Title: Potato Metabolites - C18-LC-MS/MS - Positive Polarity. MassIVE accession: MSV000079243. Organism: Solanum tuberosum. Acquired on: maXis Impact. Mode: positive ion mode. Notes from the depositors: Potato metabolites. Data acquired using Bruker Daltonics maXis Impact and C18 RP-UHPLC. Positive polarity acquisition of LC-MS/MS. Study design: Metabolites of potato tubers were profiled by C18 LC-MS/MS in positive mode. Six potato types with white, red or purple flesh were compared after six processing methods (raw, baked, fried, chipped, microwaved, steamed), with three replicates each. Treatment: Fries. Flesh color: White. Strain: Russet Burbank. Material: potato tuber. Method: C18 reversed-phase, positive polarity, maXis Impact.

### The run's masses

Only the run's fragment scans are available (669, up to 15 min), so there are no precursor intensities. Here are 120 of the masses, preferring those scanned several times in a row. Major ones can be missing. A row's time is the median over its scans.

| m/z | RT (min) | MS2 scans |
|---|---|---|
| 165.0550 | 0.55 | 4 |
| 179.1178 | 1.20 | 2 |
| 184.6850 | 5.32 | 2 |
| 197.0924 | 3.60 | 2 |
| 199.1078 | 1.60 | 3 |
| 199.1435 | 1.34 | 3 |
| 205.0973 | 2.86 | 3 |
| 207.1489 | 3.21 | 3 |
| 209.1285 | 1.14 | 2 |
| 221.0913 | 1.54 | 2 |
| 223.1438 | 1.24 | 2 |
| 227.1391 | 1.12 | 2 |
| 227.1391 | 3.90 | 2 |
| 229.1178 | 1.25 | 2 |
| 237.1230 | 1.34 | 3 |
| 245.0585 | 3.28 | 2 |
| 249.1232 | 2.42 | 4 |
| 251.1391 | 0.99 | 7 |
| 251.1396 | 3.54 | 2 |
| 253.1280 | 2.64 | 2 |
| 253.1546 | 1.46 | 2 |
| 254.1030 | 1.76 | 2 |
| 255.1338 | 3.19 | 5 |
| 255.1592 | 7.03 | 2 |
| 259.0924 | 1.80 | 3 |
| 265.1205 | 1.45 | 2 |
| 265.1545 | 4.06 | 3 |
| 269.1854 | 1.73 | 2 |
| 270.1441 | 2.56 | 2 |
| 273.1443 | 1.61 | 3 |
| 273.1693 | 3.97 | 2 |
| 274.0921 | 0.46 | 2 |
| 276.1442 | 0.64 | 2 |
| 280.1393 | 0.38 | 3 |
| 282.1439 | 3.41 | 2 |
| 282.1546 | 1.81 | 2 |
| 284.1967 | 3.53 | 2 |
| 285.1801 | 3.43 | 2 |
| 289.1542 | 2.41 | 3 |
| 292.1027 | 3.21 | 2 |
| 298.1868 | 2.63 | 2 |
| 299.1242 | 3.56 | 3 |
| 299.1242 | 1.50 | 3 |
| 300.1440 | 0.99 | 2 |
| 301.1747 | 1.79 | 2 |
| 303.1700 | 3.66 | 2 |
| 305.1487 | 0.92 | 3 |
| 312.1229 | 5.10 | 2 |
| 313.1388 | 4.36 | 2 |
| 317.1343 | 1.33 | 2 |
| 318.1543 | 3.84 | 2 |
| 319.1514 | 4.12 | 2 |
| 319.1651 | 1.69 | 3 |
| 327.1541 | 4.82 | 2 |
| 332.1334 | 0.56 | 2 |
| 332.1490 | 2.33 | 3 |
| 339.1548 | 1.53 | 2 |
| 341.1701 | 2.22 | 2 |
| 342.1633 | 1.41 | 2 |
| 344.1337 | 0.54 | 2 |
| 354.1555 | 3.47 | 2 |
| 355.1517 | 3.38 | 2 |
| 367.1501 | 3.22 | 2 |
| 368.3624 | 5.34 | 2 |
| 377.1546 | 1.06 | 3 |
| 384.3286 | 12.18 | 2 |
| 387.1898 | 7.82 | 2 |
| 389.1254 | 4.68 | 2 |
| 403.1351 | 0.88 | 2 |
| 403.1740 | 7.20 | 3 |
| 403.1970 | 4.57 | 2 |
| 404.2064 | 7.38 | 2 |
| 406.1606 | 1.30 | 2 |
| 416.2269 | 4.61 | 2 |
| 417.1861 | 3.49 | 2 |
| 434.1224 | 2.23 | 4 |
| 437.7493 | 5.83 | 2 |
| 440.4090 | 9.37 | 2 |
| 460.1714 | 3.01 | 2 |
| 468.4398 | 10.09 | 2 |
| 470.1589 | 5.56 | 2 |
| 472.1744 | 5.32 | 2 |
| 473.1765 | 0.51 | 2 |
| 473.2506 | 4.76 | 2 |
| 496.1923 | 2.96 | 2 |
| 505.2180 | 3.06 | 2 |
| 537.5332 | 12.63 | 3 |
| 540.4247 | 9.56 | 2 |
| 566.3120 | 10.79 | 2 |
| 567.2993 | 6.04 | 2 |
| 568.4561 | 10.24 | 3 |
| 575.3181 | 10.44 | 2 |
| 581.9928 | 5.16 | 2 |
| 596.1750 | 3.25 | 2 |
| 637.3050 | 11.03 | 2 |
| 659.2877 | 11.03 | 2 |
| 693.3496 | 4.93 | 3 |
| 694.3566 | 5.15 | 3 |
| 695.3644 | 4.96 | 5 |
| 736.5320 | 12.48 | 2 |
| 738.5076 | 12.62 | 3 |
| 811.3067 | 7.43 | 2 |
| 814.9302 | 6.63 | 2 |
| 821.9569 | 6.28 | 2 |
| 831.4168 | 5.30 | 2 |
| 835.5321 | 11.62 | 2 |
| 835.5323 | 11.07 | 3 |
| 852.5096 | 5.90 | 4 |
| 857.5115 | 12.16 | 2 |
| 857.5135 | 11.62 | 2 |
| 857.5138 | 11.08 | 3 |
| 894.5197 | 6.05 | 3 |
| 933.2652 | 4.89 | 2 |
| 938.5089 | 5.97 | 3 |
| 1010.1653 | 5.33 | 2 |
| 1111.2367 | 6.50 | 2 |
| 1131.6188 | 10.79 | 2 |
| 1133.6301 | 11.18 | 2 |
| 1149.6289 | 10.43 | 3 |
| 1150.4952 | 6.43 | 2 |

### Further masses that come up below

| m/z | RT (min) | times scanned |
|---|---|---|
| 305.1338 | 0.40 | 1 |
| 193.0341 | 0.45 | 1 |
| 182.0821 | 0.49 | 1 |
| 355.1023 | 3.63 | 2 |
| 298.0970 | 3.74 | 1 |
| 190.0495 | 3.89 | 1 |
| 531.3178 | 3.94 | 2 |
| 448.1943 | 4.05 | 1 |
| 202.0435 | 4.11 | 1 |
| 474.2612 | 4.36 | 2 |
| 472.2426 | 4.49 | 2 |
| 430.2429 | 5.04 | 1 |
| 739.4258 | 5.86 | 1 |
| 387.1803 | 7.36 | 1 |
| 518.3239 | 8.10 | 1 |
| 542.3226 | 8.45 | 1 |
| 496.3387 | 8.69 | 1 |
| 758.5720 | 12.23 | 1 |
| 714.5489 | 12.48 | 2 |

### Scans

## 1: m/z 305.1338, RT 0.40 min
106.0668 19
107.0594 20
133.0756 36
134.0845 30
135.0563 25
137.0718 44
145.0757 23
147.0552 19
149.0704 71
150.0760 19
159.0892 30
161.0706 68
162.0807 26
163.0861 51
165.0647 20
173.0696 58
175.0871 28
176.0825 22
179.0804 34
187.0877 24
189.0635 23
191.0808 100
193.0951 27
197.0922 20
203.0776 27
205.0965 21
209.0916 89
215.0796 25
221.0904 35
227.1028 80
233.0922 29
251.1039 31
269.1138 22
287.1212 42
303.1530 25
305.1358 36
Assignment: [M+H]+ of C12H20N2O7. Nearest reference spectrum Deoxyfructosazine, n1cc(C(O)C(O)C(O)CO)ncc1CC(O)C(O)CO; the fit is partial, so an isomer is as likely. (Organoheterocyclic compounds > Diazines).
Fragment ions:
133.0756: C8H9N2+
134.0845: C8H10N2+•
137.0718: C7H9N2O+
145.0757: C9H9N2+
147.0552: C8H7N2O+
149.0704: C8H9N2O+
161.0706: C9H9N2O+
163.0861: C9H11N2O+
165.0647: C8H9N2O2+
173.0696: C10H9N2O+
175.0871: C10H11N2O+
179.0804: C9H11N2O2+
191.0808: C10H11N2O2+
209.0916: C10H13N2O3+
227.1028: C10H15N2O4+ (C2H6O3 lost)
233.0922: C12H13N2O3+
269.1138: C12H17N2O5+ (2 H2O lost)
287.1212: C12H19N2O6+ (H2O lost)
305.1358: C12H21N2O7+ precursor

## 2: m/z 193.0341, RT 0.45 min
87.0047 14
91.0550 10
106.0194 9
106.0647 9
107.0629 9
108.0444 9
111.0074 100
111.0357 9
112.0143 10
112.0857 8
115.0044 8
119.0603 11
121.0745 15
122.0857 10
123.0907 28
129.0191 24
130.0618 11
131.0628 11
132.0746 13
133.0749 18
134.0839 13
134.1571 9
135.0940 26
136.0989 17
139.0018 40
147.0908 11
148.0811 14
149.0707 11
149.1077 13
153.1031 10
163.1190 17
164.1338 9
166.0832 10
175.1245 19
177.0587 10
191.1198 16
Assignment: [M+H]+ of C6H8O7; best candidate, uncertain: Citric acid, O=C(O)CC(O)(CC(=O)O)C(=O)O. Some main peaks are unassigned, so the spectrum may be mixed.

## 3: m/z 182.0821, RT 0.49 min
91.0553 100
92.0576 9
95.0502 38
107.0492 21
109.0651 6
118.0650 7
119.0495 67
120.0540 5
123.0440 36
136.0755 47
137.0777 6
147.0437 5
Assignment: C9H11NO3, seen as [M+H]+. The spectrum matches Tyrosine, c1cc(CC(N)C(=O)O)ccc1O (MSI level 2). Isomers are not excluded. (Organic acids and derivatives > Carboxylic acids and derivatives).
Fragment ions:
107.0492: C7H7O+ hydroxybenzyl
119.0495: C8H7O+ (CH5NO2 lost)
123.0440: C7H7O2+ (C2H5NO lost)
136.0755: C8H10NO+ tyrosine immonium

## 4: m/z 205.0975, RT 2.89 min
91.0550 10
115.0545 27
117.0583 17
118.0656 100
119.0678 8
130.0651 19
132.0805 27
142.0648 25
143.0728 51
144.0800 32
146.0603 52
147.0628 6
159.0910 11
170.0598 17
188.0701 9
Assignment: Tryptophan, C11H12N2O2, [M+H]+, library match (level 2). SMILES c1ccc2[nH]cc(CC(N)C(=O)O)c2c1.
Fragment ions:
91.0550: C7H7+
115.0545: C9H7+ (C2H6N2O2 lost)
118.0656: C8H8N+ (piece *c1c[nH]c2ccccc12)
130.0651: C9H8N+ indolylmethyl (quinolinium)
132.0805: C9H10N+ (piece *Cc1c[nH]c2ccccc12)
142.0648: C10H8N+ (CH5NO2 lost)
143.0728: C10H9N+•
144.0800: C10H10N+ (CH3NO2 lost)
146.0603: C9H8NO+ (C2H5NO lost)
159.0910: C10H11N2+ tryptophan immonium
170.0598: C11H8NO+ (H2O + NH3 lost)
188.0701: C11H10NO2+ (NH3 lost)

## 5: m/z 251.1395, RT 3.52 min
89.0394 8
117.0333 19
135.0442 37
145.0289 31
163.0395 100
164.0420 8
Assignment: Likely Caffeoyl putrescin, NCCCCNC(=O)C=Cc1ccc(O)c(O)c1 (C13H18N2O3, [M+H]+). Likely class: Cinnamic acids and derivatives.
Structure candidates for C13H18N2O3 [M+H]+, most likely first:
Caffeoyl putrescin, NCCCCNC(=O)C=Cc1ccc(O)c(O)c1 0.88
none of these 0.12
Fragment ions:
89.0394: C7H5+
117.0333: C8H5O+
135.0442: C8H7O2+ (piece *C=Cc1ccc(O)c(O)c1)
163.0395: C9H7O3+ caffeoyl acylium

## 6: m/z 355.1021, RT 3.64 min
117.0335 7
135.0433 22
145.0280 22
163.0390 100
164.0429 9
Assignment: Chlorogenic Acid, C16H18O9, [M+H]+, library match (level 2). SMILES Oc1cc(C=CC(=O)OC2CC(O)(C(=O)O)CC(O)C2O)ccc1O The spectrum does not separate it from Cryptochlorogenic acid (O=C(C=Cc1ccc(O)c(O)c1)OC1C(O)CC(O)(C(=O)O)CC1O).
Fragment ions:
117.0335: C8H5O+
135.0433: C8H7O2+
145.0280: C9H5O2+
163.0390: C9H7O3+

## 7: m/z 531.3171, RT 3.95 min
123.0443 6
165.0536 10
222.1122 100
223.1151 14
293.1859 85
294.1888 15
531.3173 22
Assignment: Likely Kukoamine A, O=C(CCc1ccc(O)c(O)c1)NCCCNCCCCNCCCNC(=O)CCc1ccc(O)c(O)c1 (C28H42N4O6, [M+H]+). Likely class: Phenols.
Structure candidates for C28H42N4O6 [M+H]+, most likely first:
Kukoamine A, O=C(CCc1ccc(O)c(O)c1)NCCCNCCCCNCCCNC(=O)CCc1ccc(O)c(O)c1 0.80
Kukoamine B, NCCCN(CCCCNCCCNC(=O)CCc1ccc(O)c(O)c1)C(=O)CCc1ccc(O)c(O)c1 0.14
none of these 0.06
Fragment ions:
123.0443: C7H7O2+ (piece *Cc1ccc(O)c(O)c1)
165.0536: C9H9O3+ (piece *C(=O)CCc1ccc(O)c(O)c1)
222.1122: C12H16NO3+ (piece *CCCNC(=O)CCc1ccc(O)c(O)c1)
293.1859: C16H25N2O3+ (piece *CCCCNCCCNC(=O)CCc1ccc(O)c(O)c1)
531.3173: C28H43N4O6+ precursor

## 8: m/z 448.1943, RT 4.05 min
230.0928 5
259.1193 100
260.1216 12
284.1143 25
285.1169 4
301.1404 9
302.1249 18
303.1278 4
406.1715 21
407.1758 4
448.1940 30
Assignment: [M+H]+ of C19H25N7O6; best candidate, uncertain: NC1=NC2NCC(CNc3ccc(C(=O)NC(CCC(=O)O)C(=O)O)cc3)NC2C(=O)N1. Likely class: Carboxylic acids and derivatives.
Structure candidates for C19H25N7O6 [M+H]+, most likely first:
NC1=NC2NCC(CNc3ccc(C(=O)NC(CCC(=O)O)C(=O)O)cc3)NC2C(=O)N1 0.59
none of these 0.41
Fragment ions:
230.0928: C12H12N3O2+
259.1193: C13H15N4O2+
302.1249: C14H16N5O3+
406.1715: C18H24N5O6+ (CH2N2 lost)
448.1940: C19H26N7O6+ precursor

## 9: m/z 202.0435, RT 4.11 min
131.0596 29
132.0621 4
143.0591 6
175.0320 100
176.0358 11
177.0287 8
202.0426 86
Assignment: [M+H]+ of C10H7N3S; best candidate, uncertain: Thiabendazole, c1ccc2[nH]c(-c3cscn3)nc2c1. This spectrum alone may not be enough to confirm it.
Structure candidates, most likely first:
Thiabendazole, c1ccc2[nH]c(-c3cscn3)nc2c1 as [M+H]+ 0.53
4-(3H-benzimidazol-1-ium-1-yl)-1,3-thiazole, c1ccc2c(c1)[nH]c[n+]2-c1cscn1 as [M+H]+ 0.05
none of these 0.42
Fragment ions:
131.0596: C8H7N2+ (C2HNS lost)
143.0591: C9H7N2+ (CHNS lost)
175.0320: C9H7N2S+ (HCN lost)
202.0426: C10H8N3S+ precursor

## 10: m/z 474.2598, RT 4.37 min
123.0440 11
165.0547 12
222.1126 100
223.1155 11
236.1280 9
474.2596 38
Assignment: Likely Di-dihydrocaffeoyl spermidine, O=C(CCc1ccc(O)c(O)c1)NCCCCNCCCNC(=O)CCc1ccc(O)c(O)c1 (C25H35N3O6, [M+H]+). Likely class: Phenols.
Structure candidates for C25H35N3O6 [M+H]+, most likely first:
Di-dihydrocaffeoyl spermidine, O=C(CCc1ccc(O)c(O)c1)NCCCCNCCCNC(=O)CCc1ccc(O)c(O)c1 0.81
NCCCCN(CCCNC(=O)CCc1ccc(O)c(O)c1)C(=O)CCc1ccc(O)c(O)c1 0.06
NCCCNCCCCN(C(=O)CCc1ccc(O)c(O)c1)C(=O)CCc1ccc(O)c(O)c1 0.03
NCCCN(CCCCNC(=O)CCc1ccc(O)c(O)c1)C(=O)CCc1ccc(O)c(O)c1 0.03
none of these 0.07
Fragment ions:
123.0440: C7H7O2+ (piece *Cc1ccc(O)c(O)c1)
165.0547: C9H9O3+ (piece *C(=O)CCc1ccc(O)c(O)c1)
222.1126: C12H16NO3+ (piece *CCCNC(=O)CCc1ccc(O)c(O)c1)
236.1280: C13H18NO3+ (piece *CCCCNC(=O)CCc1ccc(O)c(O)c1)
474.2596: C25H36N3O6+ precursor

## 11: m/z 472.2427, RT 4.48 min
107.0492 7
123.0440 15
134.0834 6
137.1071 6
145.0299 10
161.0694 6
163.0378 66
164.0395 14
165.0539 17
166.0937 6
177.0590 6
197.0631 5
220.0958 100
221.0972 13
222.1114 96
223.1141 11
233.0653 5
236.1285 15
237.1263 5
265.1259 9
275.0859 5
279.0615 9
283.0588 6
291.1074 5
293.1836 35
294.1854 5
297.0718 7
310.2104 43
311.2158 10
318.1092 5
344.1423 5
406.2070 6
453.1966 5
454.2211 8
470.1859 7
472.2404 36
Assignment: [M+H]+ of C25H33N3O6; best candidate, uncertain: O=C(C=Cc1ccc(O)c(O)c1)NCCCNCCCCNC(=O)CCc1ccc(O)c(O)c1. Likely class: Phenols.
Structure candidates for C25H33N3O6 [M+H]+, most likely first:
O=C(C=Cc1ccc(O)c(O)c1)NCCCNCCCCNC(=O)CCc1ccc(O)c(O)c1 0.60
none of these 0.40
Fragment ions:
107.0492: C7H7O+
123.0440: C7H7O2+
137.1071: C8H13N2+
161.0694: C9H9N2O+
163.0378: C9H7O3+
165.0539: C9H9O3+
220.0958: C12H14NO3+
222.1114: C12H16NO3+
236.1285: C13H18NO3+
237.1263: C17H17O+
279.0615: C12H11N2O6+
283.0588: C16H11O5+
293.1836: C16H25N2O3+
310.2104: C16H28N3O3+
472.2404: C25H34N3O6+ precursor

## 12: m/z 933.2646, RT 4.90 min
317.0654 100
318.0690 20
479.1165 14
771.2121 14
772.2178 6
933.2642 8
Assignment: C43H49O23, seen as [M]+. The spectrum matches Petunidin-3-coumaroyl rutinoside-5-glucoside, COc1cc(-c2[o+]c3cc(O)cc(OC4OC(CO)C(O)C(O)C4O)c3cc2OC2OC(COC3OC(C)C(OC(=O)C=Cc4ccc(O)cc4)C(O)C3O)C(O)C(O)C2O)cc(O)c1O (MSI level 2). A positional isomer or stereoisomer could give the same spectrum. Compound class: Phenylpropanoids and polyketides / Flavonoids.
Fragment ions:
317.0654: C16H13O7+
479.1165: C22H23O12+
771.2121: C37H39O18+
933.2642: C43H49O23+ precursor

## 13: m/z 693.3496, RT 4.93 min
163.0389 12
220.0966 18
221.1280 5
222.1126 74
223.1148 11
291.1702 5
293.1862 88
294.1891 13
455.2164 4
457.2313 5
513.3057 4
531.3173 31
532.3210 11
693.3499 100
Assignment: Likely O=C(C=Cc1ccc(O)c(O)c1)NCCCN(CCCCNCCCNC(=O)CCc1ccc(O)c(O)c1)C(=O)CCc1ccc(O)c(O)c1 (C37H48N4O9, [M+H]+). Likely class: Phenols.
Structure candidates for C37H48N4O9 [M+H]+, most likely first:
O=C(C=Cc1ccc(O)c(O)c1)NCCCN(CCCCNCCCNC(=O)CCc1ccc(O)c(O)c1)C(=O)CCc1ccc(O)c(O)c1 0.74
none of these 0.26
Fragment ions:
163.0389: C9H7O3+ caffeoyl acylium
220.0966: C12H14NO3+
221.1280: C12H17N2O2+
222.1126: C12H16NO3+
291.1702: C16H23N2O3+
293.1862: C16H25N2O3+ (piece *CCCCNCCCNC(=O)CCc1ccc(O)c(O)c1)
455.2164: C25H31N2O6+
693.3499: C37H49N4O9+ precursor

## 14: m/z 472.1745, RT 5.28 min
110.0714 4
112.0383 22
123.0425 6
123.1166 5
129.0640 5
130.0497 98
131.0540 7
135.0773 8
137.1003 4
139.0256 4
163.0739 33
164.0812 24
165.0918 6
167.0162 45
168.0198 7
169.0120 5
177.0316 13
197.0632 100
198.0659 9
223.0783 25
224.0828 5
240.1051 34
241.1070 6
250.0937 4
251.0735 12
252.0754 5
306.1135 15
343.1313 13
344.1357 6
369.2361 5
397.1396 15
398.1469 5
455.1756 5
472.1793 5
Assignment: [M+H]+ of C20H29N3O8S; a weak lead is CC(C)(C)c1cc(O)c(SCC(NC(=O)CCC(N)C(=O)O)C(=O)NCC(=O)O)cc1O or something close to it. Likely class: Carboxylic acids and derivatives.
Structure candidates for C20H29N3O8S [M+H]+, most likely first:
CC(C)(C)c1cc(O)c(SCC(NC(=O)CCC(N)C(=O)O)C(=O)NCC(=O)O)cc1O 0.12
none of these 0.88
Fragment ions:
110.0714: C5H8N3+
112.0383: C5H6NO2+
123.1166: C9H15+
130.0497: C5H8NO3+
135.0773: C4H11N2O3+
164.0812: C8H10N3O+
165.0918: C10H13O2+
167.0162: C8H7O2S+
169.0120: C7H5O5+
177.0316: C5H9N2O3S+
197.0632: C10H13O2S+
223.0783: C12H15O2S+
240.1051: C12H18NO2S+
251.0735: C13H15O3S+
343.1313: C15H23N2O5S+
397.1396: C18H25N2O6S+ (C2H5NO2 lost)

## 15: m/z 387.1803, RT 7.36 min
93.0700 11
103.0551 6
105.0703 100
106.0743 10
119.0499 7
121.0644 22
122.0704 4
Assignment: [M+H]+ of C22H26O6; best candidate, uncertain: Cc1ccc(C2OC3COC(c4ccc(C)cc4)OC3C(C(O)CO)O2)cc1.
Structure candidates for C22H26O6 [M+H]+, most likely first:
Cc1ccc(C2OC3COC(c4ccc(C)cc4)OC3C(C(O)CO)O2)cc1 0.51
Cc1ccc(C2OCC(C3OC(c4ccc(C)cc4)OC3C(O)CO)O2)cc1 0.05
Cc1ccc(C2OCC(C(O)C(O)C3COC(c4ccc(C)cc4)O3)O2)cc1 0.04
none of these 0.40
Fragment ions:
93.0700: C7H9+
103.0551: C8H7+
105.0703: C8H9+
119.0499: C8H7O+
121.0644: C8H9O+

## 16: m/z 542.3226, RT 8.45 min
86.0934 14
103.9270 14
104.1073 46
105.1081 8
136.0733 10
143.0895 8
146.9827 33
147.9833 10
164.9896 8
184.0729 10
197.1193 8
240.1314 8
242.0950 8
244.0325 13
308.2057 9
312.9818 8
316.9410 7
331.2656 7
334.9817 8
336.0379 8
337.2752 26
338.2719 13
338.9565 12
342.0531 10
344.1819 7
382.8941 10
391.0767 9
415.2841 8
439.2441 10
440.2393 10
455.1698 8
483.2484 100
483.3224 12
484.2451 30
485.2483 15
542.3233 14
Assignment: Tentatively the lipid LPC 20:5 (C28H48NO7P, [M+H]+).
Fragment ions:
104.1073: C5H14NO+
146.9827: C4H4O4P+
184.0729: C5H15NO4P+
344.1819: C13H31NO7P+
415.2841: C26H39O4+
439.2441: C23H38NO5P+•
483.2484: C25H40O7P+ (C3H9N lost)
483.3224: C27H48O5P+ (CHNO2 lost)
484.2451: C24H39NO7P+ (C4H10 lost)
542.3233: C28H49NO7P+ precursor

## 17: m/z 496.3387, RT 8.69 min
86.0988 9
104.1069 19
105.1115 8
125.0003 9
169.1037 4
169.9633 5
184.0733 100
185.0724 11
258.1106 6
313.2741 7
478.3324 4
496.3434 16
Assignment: Level 3: LPC 16:0 | C24H50NO7P | [M+H]+.
Fragment ions:
104.1069: C5H14NO+
125.0003: C2H6O4P+
184.0733: C5H15NO4P+
313.2741: C19H37O3+
496.3434: C24H51NO7P+ precursor

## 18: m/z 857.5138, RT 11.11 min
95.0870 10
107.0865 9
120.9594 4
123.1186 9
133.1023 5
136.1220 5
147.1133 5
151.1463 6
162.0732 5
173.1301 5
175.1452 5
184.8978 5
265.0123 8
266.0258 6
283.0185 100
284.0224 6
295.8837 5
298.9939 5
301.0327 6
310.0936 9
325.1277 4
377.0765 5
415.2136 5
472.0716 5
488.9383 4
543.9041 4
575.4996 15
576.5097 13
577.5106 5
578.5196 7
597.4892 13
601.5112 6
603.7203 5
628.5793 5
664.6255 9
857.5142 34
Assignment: Likely the lipid PI 34:2 (C43H79O13P, [M+Na]+).
Fragment ions:
325.1277: C16H21O7+
597.4892: C39H65O4+
857.5142: C43H79NaO13P+ precursor

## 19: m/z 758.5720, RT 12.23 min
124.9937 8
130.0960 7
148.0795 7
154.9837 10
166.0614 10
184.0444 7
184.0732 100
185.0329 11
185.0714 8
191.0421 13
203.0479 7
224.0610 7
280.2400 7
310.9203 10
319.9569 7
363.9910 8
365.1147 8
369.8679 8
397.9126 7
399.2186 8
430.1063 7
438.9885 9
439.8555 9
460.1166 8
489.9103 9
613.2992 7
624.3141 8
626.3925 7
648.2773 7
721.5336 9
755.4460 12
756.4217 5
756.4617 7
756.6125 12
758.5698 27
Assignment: Fragments are those of a phosphatidylcholine. Mass fits PC 34:2, C42H80NO8P, as [M+H]+.
Fragment ions:
166.0614: C5H13NO3P+
184.0732: C5H15NO4P+
758.5698: C42H81NO8P+ precursor

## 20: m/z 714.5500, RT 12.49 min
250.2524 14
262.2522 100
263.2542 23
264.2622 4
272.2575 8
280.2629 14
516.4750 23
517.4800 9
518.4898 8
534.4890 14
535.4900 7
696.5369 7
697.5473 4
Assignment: Tentatively the lipid HexCer 34:2;O3 (C40H75NO9, [M+H]+).
Fragment ions:
250.2524: C17H32N+
262.2522: C18H32N+
272.2575: C16H34NO2+
280.2629: C18H34NO+
516.4750: C34H62NO2+
518.4898: C34H64NO2+
534.4890: C34H64NO3+
696.5369: C40H74NO8+ (H2O lost)

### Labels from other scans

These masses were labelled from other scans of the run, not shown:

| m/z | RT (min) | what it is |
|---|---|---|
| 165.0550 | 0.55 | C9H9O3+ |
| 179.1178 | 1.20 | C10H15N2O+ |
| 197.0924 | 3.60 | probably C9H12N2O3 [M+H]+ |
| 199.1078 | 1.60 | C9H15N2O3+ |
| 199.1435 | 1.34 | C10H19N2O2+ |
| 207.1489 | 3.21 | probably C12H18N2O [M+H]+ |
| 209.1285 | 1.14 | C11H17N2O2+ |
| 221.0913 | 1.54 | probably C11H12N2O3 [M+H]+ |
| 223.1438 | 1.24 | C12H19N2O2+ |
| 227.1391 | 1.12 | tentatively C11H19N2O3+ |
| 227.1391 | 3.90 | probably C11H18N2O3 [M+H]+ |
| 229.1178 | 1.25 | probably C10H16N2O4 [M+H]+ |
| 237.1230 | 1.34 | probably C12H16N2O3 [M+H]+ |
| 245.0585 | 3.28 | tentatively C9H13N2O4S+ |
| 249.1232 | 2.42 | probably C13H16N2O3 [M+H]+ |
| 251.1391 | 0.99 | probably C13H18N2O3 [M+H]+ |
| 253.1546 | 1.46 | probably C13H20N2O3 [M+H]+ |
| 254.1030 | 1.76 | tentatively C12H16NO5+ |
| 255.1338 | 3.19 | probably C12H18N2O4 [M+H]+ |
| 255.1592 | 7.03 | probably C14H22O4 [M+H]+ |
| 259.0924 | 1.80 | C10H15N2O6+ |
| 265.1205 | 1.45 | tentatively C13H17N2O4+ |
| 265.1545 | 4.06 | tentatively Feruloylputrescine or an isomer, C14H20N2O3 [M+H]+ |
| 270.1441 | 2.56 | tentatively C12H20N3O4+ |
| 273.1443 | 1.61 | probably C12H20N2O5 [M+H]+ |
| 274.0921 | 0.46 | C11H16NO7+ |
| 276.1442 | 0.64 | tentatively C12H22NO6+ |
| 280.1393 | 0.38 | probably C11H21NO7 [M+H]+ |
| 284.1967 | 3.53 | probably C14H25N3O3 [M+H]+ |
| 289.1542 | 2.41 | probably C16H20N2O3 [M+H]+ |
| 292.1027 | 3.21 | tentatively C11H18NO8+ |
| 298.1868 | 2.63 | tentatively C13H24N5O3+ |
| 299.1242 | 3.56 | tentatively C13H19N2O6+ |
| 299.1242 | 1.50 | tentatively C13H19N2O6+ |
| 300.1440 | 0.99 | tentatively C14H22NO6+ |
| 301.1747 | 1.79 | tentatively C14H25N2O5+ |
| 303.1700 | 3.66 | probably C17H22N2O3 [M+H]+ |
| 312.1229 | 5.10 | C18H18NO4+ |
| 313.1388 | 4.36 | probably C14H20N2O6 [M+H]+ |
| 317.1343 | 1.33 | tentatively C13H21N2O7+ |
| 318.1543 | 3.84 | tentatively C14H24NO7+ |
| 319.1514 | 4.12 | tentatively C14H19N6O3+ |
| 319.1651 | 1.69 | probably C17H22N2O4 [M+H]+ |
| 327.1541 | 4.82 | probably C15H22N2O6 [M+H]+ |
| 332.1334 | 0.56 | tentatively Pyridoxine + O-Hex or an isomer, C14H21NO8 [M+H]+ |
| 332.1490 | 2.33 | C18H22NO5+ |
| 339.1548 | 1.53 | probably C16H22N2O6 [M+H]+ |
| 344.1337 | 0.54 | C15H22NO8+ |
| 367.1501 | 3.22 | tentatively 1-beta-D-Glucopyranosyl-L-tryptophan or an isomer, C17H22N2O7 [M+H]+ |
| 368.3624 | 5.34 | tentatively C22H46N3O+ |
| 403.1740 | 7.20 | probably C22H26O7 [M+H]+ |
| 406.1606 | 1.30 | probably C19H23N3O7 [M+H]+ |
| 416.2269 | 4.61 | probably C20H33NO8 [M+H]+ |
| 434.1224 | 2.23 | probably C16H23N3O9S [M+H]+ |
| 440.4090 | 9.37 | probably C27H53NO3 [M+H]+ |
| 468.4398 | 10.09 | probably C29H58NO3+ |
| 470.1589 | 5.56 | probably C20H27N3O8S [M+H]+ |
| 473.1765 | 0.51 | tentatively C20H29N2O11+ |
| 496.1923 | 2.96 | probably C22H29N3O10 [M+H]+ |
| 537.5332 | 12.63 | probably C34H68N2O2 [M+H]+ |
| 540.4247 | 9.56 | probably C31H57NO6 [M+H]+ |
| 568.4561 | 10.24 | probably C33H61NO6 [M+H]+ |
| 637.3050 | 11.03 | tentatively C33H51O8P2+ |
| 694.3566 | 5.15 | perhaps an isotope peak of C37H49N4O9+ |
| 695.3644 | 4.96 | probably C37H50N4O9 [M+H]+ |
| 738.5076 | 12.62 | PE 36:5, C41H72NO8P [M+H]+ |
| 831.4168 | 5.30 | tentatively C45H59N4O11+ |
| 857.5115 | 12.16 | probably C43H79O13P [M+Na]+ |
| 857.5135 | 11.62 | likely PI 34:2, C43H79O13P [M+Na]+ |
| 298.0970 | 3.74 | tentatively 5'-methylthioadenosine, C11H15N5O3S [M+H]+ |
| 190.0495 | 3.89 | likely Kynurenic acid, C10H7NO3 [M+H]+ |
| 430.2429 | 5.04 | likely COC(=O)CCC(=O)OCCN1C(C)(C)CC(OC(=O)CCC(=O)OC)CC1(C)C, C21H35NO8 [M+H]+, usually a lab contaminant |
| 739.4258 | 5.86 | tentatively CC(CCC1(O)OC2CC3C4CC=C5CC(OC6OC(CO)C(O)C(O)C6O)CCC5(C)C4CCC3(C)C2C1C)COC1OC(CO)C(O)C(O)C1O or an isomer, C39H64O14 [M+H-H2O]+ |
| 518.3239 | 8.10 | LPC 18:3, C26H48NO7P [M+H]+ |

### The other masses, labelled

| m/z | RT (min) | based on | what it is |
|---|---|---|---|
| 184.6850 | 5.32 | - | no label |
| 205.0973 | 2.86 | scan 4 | putatively Tryptophan, C11H12N2O2 [M+H]+ |
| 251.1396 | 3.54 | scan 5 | likely Caffeoyl putrescin, C13H18N2O3 [M+H]+ |
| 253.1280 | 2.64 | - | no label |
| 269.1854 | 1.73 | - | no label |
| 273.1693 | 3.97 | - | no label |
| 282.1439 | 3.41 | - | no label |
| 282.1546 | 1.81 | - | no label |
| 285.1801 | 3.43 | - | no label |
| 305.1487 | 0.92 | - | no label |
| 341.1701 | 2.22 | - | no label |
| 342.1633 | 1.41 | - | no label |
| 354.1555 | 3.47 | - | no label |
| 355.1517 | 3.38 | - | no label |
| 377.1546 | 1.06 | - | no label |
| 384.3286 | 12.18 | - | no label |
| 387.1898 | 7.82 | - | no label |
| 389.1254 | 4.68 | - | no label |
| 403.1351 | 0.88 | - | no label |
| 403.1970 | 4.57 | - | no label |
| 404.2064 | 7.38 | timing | probably [M+NH4]+ of the molecule that gives 387.1803 (C22H26O6) |
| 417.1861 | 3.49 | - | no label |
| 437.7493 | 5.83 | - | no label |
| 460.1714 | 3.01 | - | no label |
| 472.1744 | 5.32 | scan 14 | tentatively CC(C)(C)c1cc(O)c(SCC(NC(=O)CCC(N)C(=O)O)C(=O)NCC(=O)O)cc1O or an isomer, C20H29N3O8S [M+H]+ |
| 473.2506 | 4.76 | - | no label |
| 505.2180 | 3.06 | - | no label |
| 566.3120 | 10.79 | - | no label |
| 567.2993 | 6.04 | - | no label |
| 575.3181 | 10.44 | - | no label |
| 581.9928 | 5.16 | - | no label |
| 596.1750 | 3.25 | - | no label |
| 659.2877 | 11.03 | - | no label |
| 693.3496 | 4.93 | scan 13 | likely O=C(C=Cc1ccc(O)c(O)c1)NCCCN(CCCCNCCCNC(=O)CCc1ccc(O)c(O)c1)C(=O)CCc1ccc(O)c(O)c1, C37H48N4O9 [M+H]+ |
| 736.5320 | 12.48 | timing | probably [M+Na]+ of the molecule that gives 714.5489 (tentatively HexCer 34:2;O3) |
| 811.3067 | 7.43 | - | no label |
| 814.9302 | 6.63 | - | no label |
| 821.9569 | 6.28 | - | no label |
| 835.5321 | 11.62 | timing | probably [M+H]+ of the molecule that gives 857.5135 (likely PI 34:2) |
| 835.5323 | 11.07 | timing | probably [M+H]+ of the molecule that gives 857.5138 (likely PI 34:2) |
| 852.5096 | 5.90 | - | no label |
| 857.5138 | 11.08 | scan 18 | likely PI 34:2, C43H79O13P [M+Na]+ |
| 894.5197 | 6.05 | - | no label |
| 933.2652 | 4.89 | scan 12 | putatively Petunidin-3-coumaroyl rutinoside-5-glucoside or an isomer, C43H49O23 [M]+ |
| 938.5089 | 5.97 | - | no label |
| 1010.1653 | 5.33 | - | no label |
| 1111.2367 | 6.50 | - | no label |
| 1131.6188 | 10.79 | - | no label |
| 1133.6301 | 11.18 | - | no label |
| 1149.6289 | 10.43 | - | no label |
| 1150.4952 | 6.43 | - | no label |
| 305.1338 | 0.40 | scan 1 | tentatively Deoxyfructosazine or an isomer, C12H20N2O7 [M+H]+ |
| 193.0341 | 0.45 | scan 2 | tentatively Citric acid, C6H8O7 [M+H]+ (the spectrum may be mixed) |
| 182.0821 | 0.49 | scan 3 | putatively Tyrosine, C9H11NO3 [M+H]+ |
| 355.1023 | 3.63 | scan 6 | putatively Chlorogenic Acid or an isomer, C16H18O9 [M+H]+ |
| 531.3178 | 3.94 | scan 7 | likely Kukoamine A, C28H42N4O6 [M+H]+ |
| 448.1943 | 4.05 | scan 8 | tentatively NC1=NC2NCC(CNc3ccc(C(=O)NC(CCC(=O)O)C(=O)O)cc3)NC2C(=O)N1, C19H25N7O6 [M+H]+ |
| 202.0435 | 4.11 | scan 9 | tentatively Thiabendazole, C10H7N3S [M+H]+ |
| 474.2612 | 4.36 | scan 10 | likely Di-dihydrocaffeoyl spermidine, C25H35N3O6 [M+H]+ |
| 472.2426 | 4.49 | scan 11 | tentatively O=C(C=Cc1ccc(O)c(O)c1)NCCCNCCCCNC(=O)CCc1ccc(O)c(O)c1, C25H33N3O6 [M+H]+ |
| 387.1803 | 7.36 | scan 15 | tentatively Cc1ccc(C2OC3COC(c4ccc(C)cc4)OC3C(C(O)CO)O2)cc1, C22H26O6 [M+H]+ |
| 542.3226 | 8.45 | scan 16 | tentatively LPC 20:5, C28H48NO7P [M+H]+ |
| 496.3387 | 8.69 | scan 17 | LPC 16:0, C24H50NO7P [M+H]+ |
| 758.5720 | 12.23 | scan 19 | PC 34:2, C42H80NO8P [M+H]+ |
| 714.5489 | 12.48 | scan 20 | tentatively HexCer 34:2;O3, C40H75NO9 [M+H]+ |

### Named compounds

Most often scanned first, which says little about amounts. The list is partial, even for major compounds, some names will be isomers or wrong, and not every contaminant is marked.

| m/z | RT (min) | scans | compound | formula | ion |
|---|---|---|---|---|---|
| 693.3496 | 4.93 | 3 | likely O=C(C=Cc1ccc(O)c(O)c1)NCCCN(CCCCNCCCNC(=O)CCc1ccc(O)c(O)c1)C(=O)CCc1ccc(O)c(O)c1 | C37H48N4O9 | [M+H]+ |
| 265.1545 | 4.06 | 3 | tentatively Feruloylputrescine or an isomer | C14H20N2O3 | [M+H]+ |
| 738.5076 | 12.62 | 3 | PE 36:5 | C41H72NO8P | [M+H]+ |
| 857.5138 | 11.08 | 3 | likely PI 34:2 | C43H79O13P | [M+Na]+ |
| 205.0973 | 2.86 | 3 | putatively Tryptophan | C11H12N2O2 | [M+H]+ |
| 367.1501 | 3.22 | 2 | tentatively 1-beta-D-Glucopyranosyl-L-tryptophan or an isomer | C17H22N2O7 | [M+H]+ |
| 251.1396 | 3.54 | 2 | likely Caffeoyl putrescin | C13H18N2O3 | [M+H]+ |
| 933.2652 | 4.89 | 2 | putatively Petunidin-3-coumaroyl rutinoside-5-glucoside or an isomer | C43H49O23 | [M]+ |
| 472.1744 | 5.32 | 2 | tentatively CC(C)(C)c1cc(O)c(SCC(NC(=O)CCC(N)C(=O)O)C(=O)NCC(=O)O)cc1O or an isomer | C20H29N3O8S | [M+H]+ |
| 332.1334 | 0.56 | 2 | tentatively Pyridoxine + O-Hex or an isomer | C14H21NO8 | [M+H]+ |
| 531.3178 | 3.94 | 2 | likely Kukoamine A | C28H42N4O6 | [M+H]+ |
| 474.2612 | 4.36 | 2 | likely Di-dihydrocaffeoyl spermidine | C25H35N3O6 | [M+H]+ |
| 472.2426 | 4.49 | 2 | tentatively O=C(C=Cc1ccc(O)c(O)c1)NCCCNCCCCNC(=O)CCc1ccc(O)c(O)c1 | C25H33N3O6 | [M+H]+ |
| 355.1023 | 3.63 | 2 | putatively Chlorogenic Acid or an isomer | C16H18O9 | [M+H]+ |
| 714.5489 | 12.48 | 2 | tentatively HexCer 34:2;O3 | C40H75NO9 | [M+H]+ |
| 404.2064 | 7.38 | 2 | tentatively Cc1ccc(C2OC3COC(c4ccc(C)cc4)OC3C(C(O)CO)O2)cc1 | C22H26O6 | probably [M+NH4]+ |
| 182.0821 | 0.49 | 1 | putatively Tyrosine | C9H11NO3 | [M+H]+ |
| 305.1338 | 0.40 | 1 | tentatively Deoxyfructosazine or an isomer | C12H20N2O7 | [M+H]+ |
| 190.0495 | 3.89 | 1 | likely Kynurenic acid | C10H7NO3 | [M+H]+ |
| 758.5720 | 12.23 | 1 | PC 34:2 | C42H80NO8P | [M+H]+ |
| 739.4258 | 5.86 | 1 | tentatively CC(CCC1(O)OC2CC3C4CC=C5CC(OC6OC(CO)C(O)C(O)C6O)CCC5(C)C4CCC3(C)C2C1C)COC1OC(CO)C(O)C(O)C1O or an isomer | C39H64O14 | [M+H-H2O]+ |
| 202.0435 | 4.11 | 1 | tentatively Thiabendazole | C10H7N3S | [M+H]+ |
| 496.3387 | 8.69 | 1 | LPC 16:0 | C24H50NO7P | [M+H]+ |
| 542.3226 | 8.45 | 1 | tentatively LPC 20:5 | C28H48NO7P | [M+H]+ |
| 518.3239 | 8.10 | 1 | LPC 18:3 | C26H48NO7P | [M+H]+ |
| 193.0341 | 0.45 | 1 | tentatively Citric acid (the spectrum may be mixed) | C6H8O7 | [M+H]+ |
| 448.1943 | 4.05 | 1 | tentatively NC1=NC2NCC(CNc3ccc(C(=O)NC(CCC(=O)O)C(=O)O)cc3)NC2C(=O)N1 | C19H25N7O6 | [M+H]+ |
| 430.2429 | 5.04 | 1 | likely COC(=O)CCC(=O)OCCN1C(C)(C)CC(OC(=O)CCC(=O)OC)CC1(C)C, usually a lab contaminant | C21H35NO8 | [M+H]+ |
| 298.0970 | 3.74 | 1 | tentatively 5'-methylthioadenosine | C11H15N5O3S | [M+H]+ |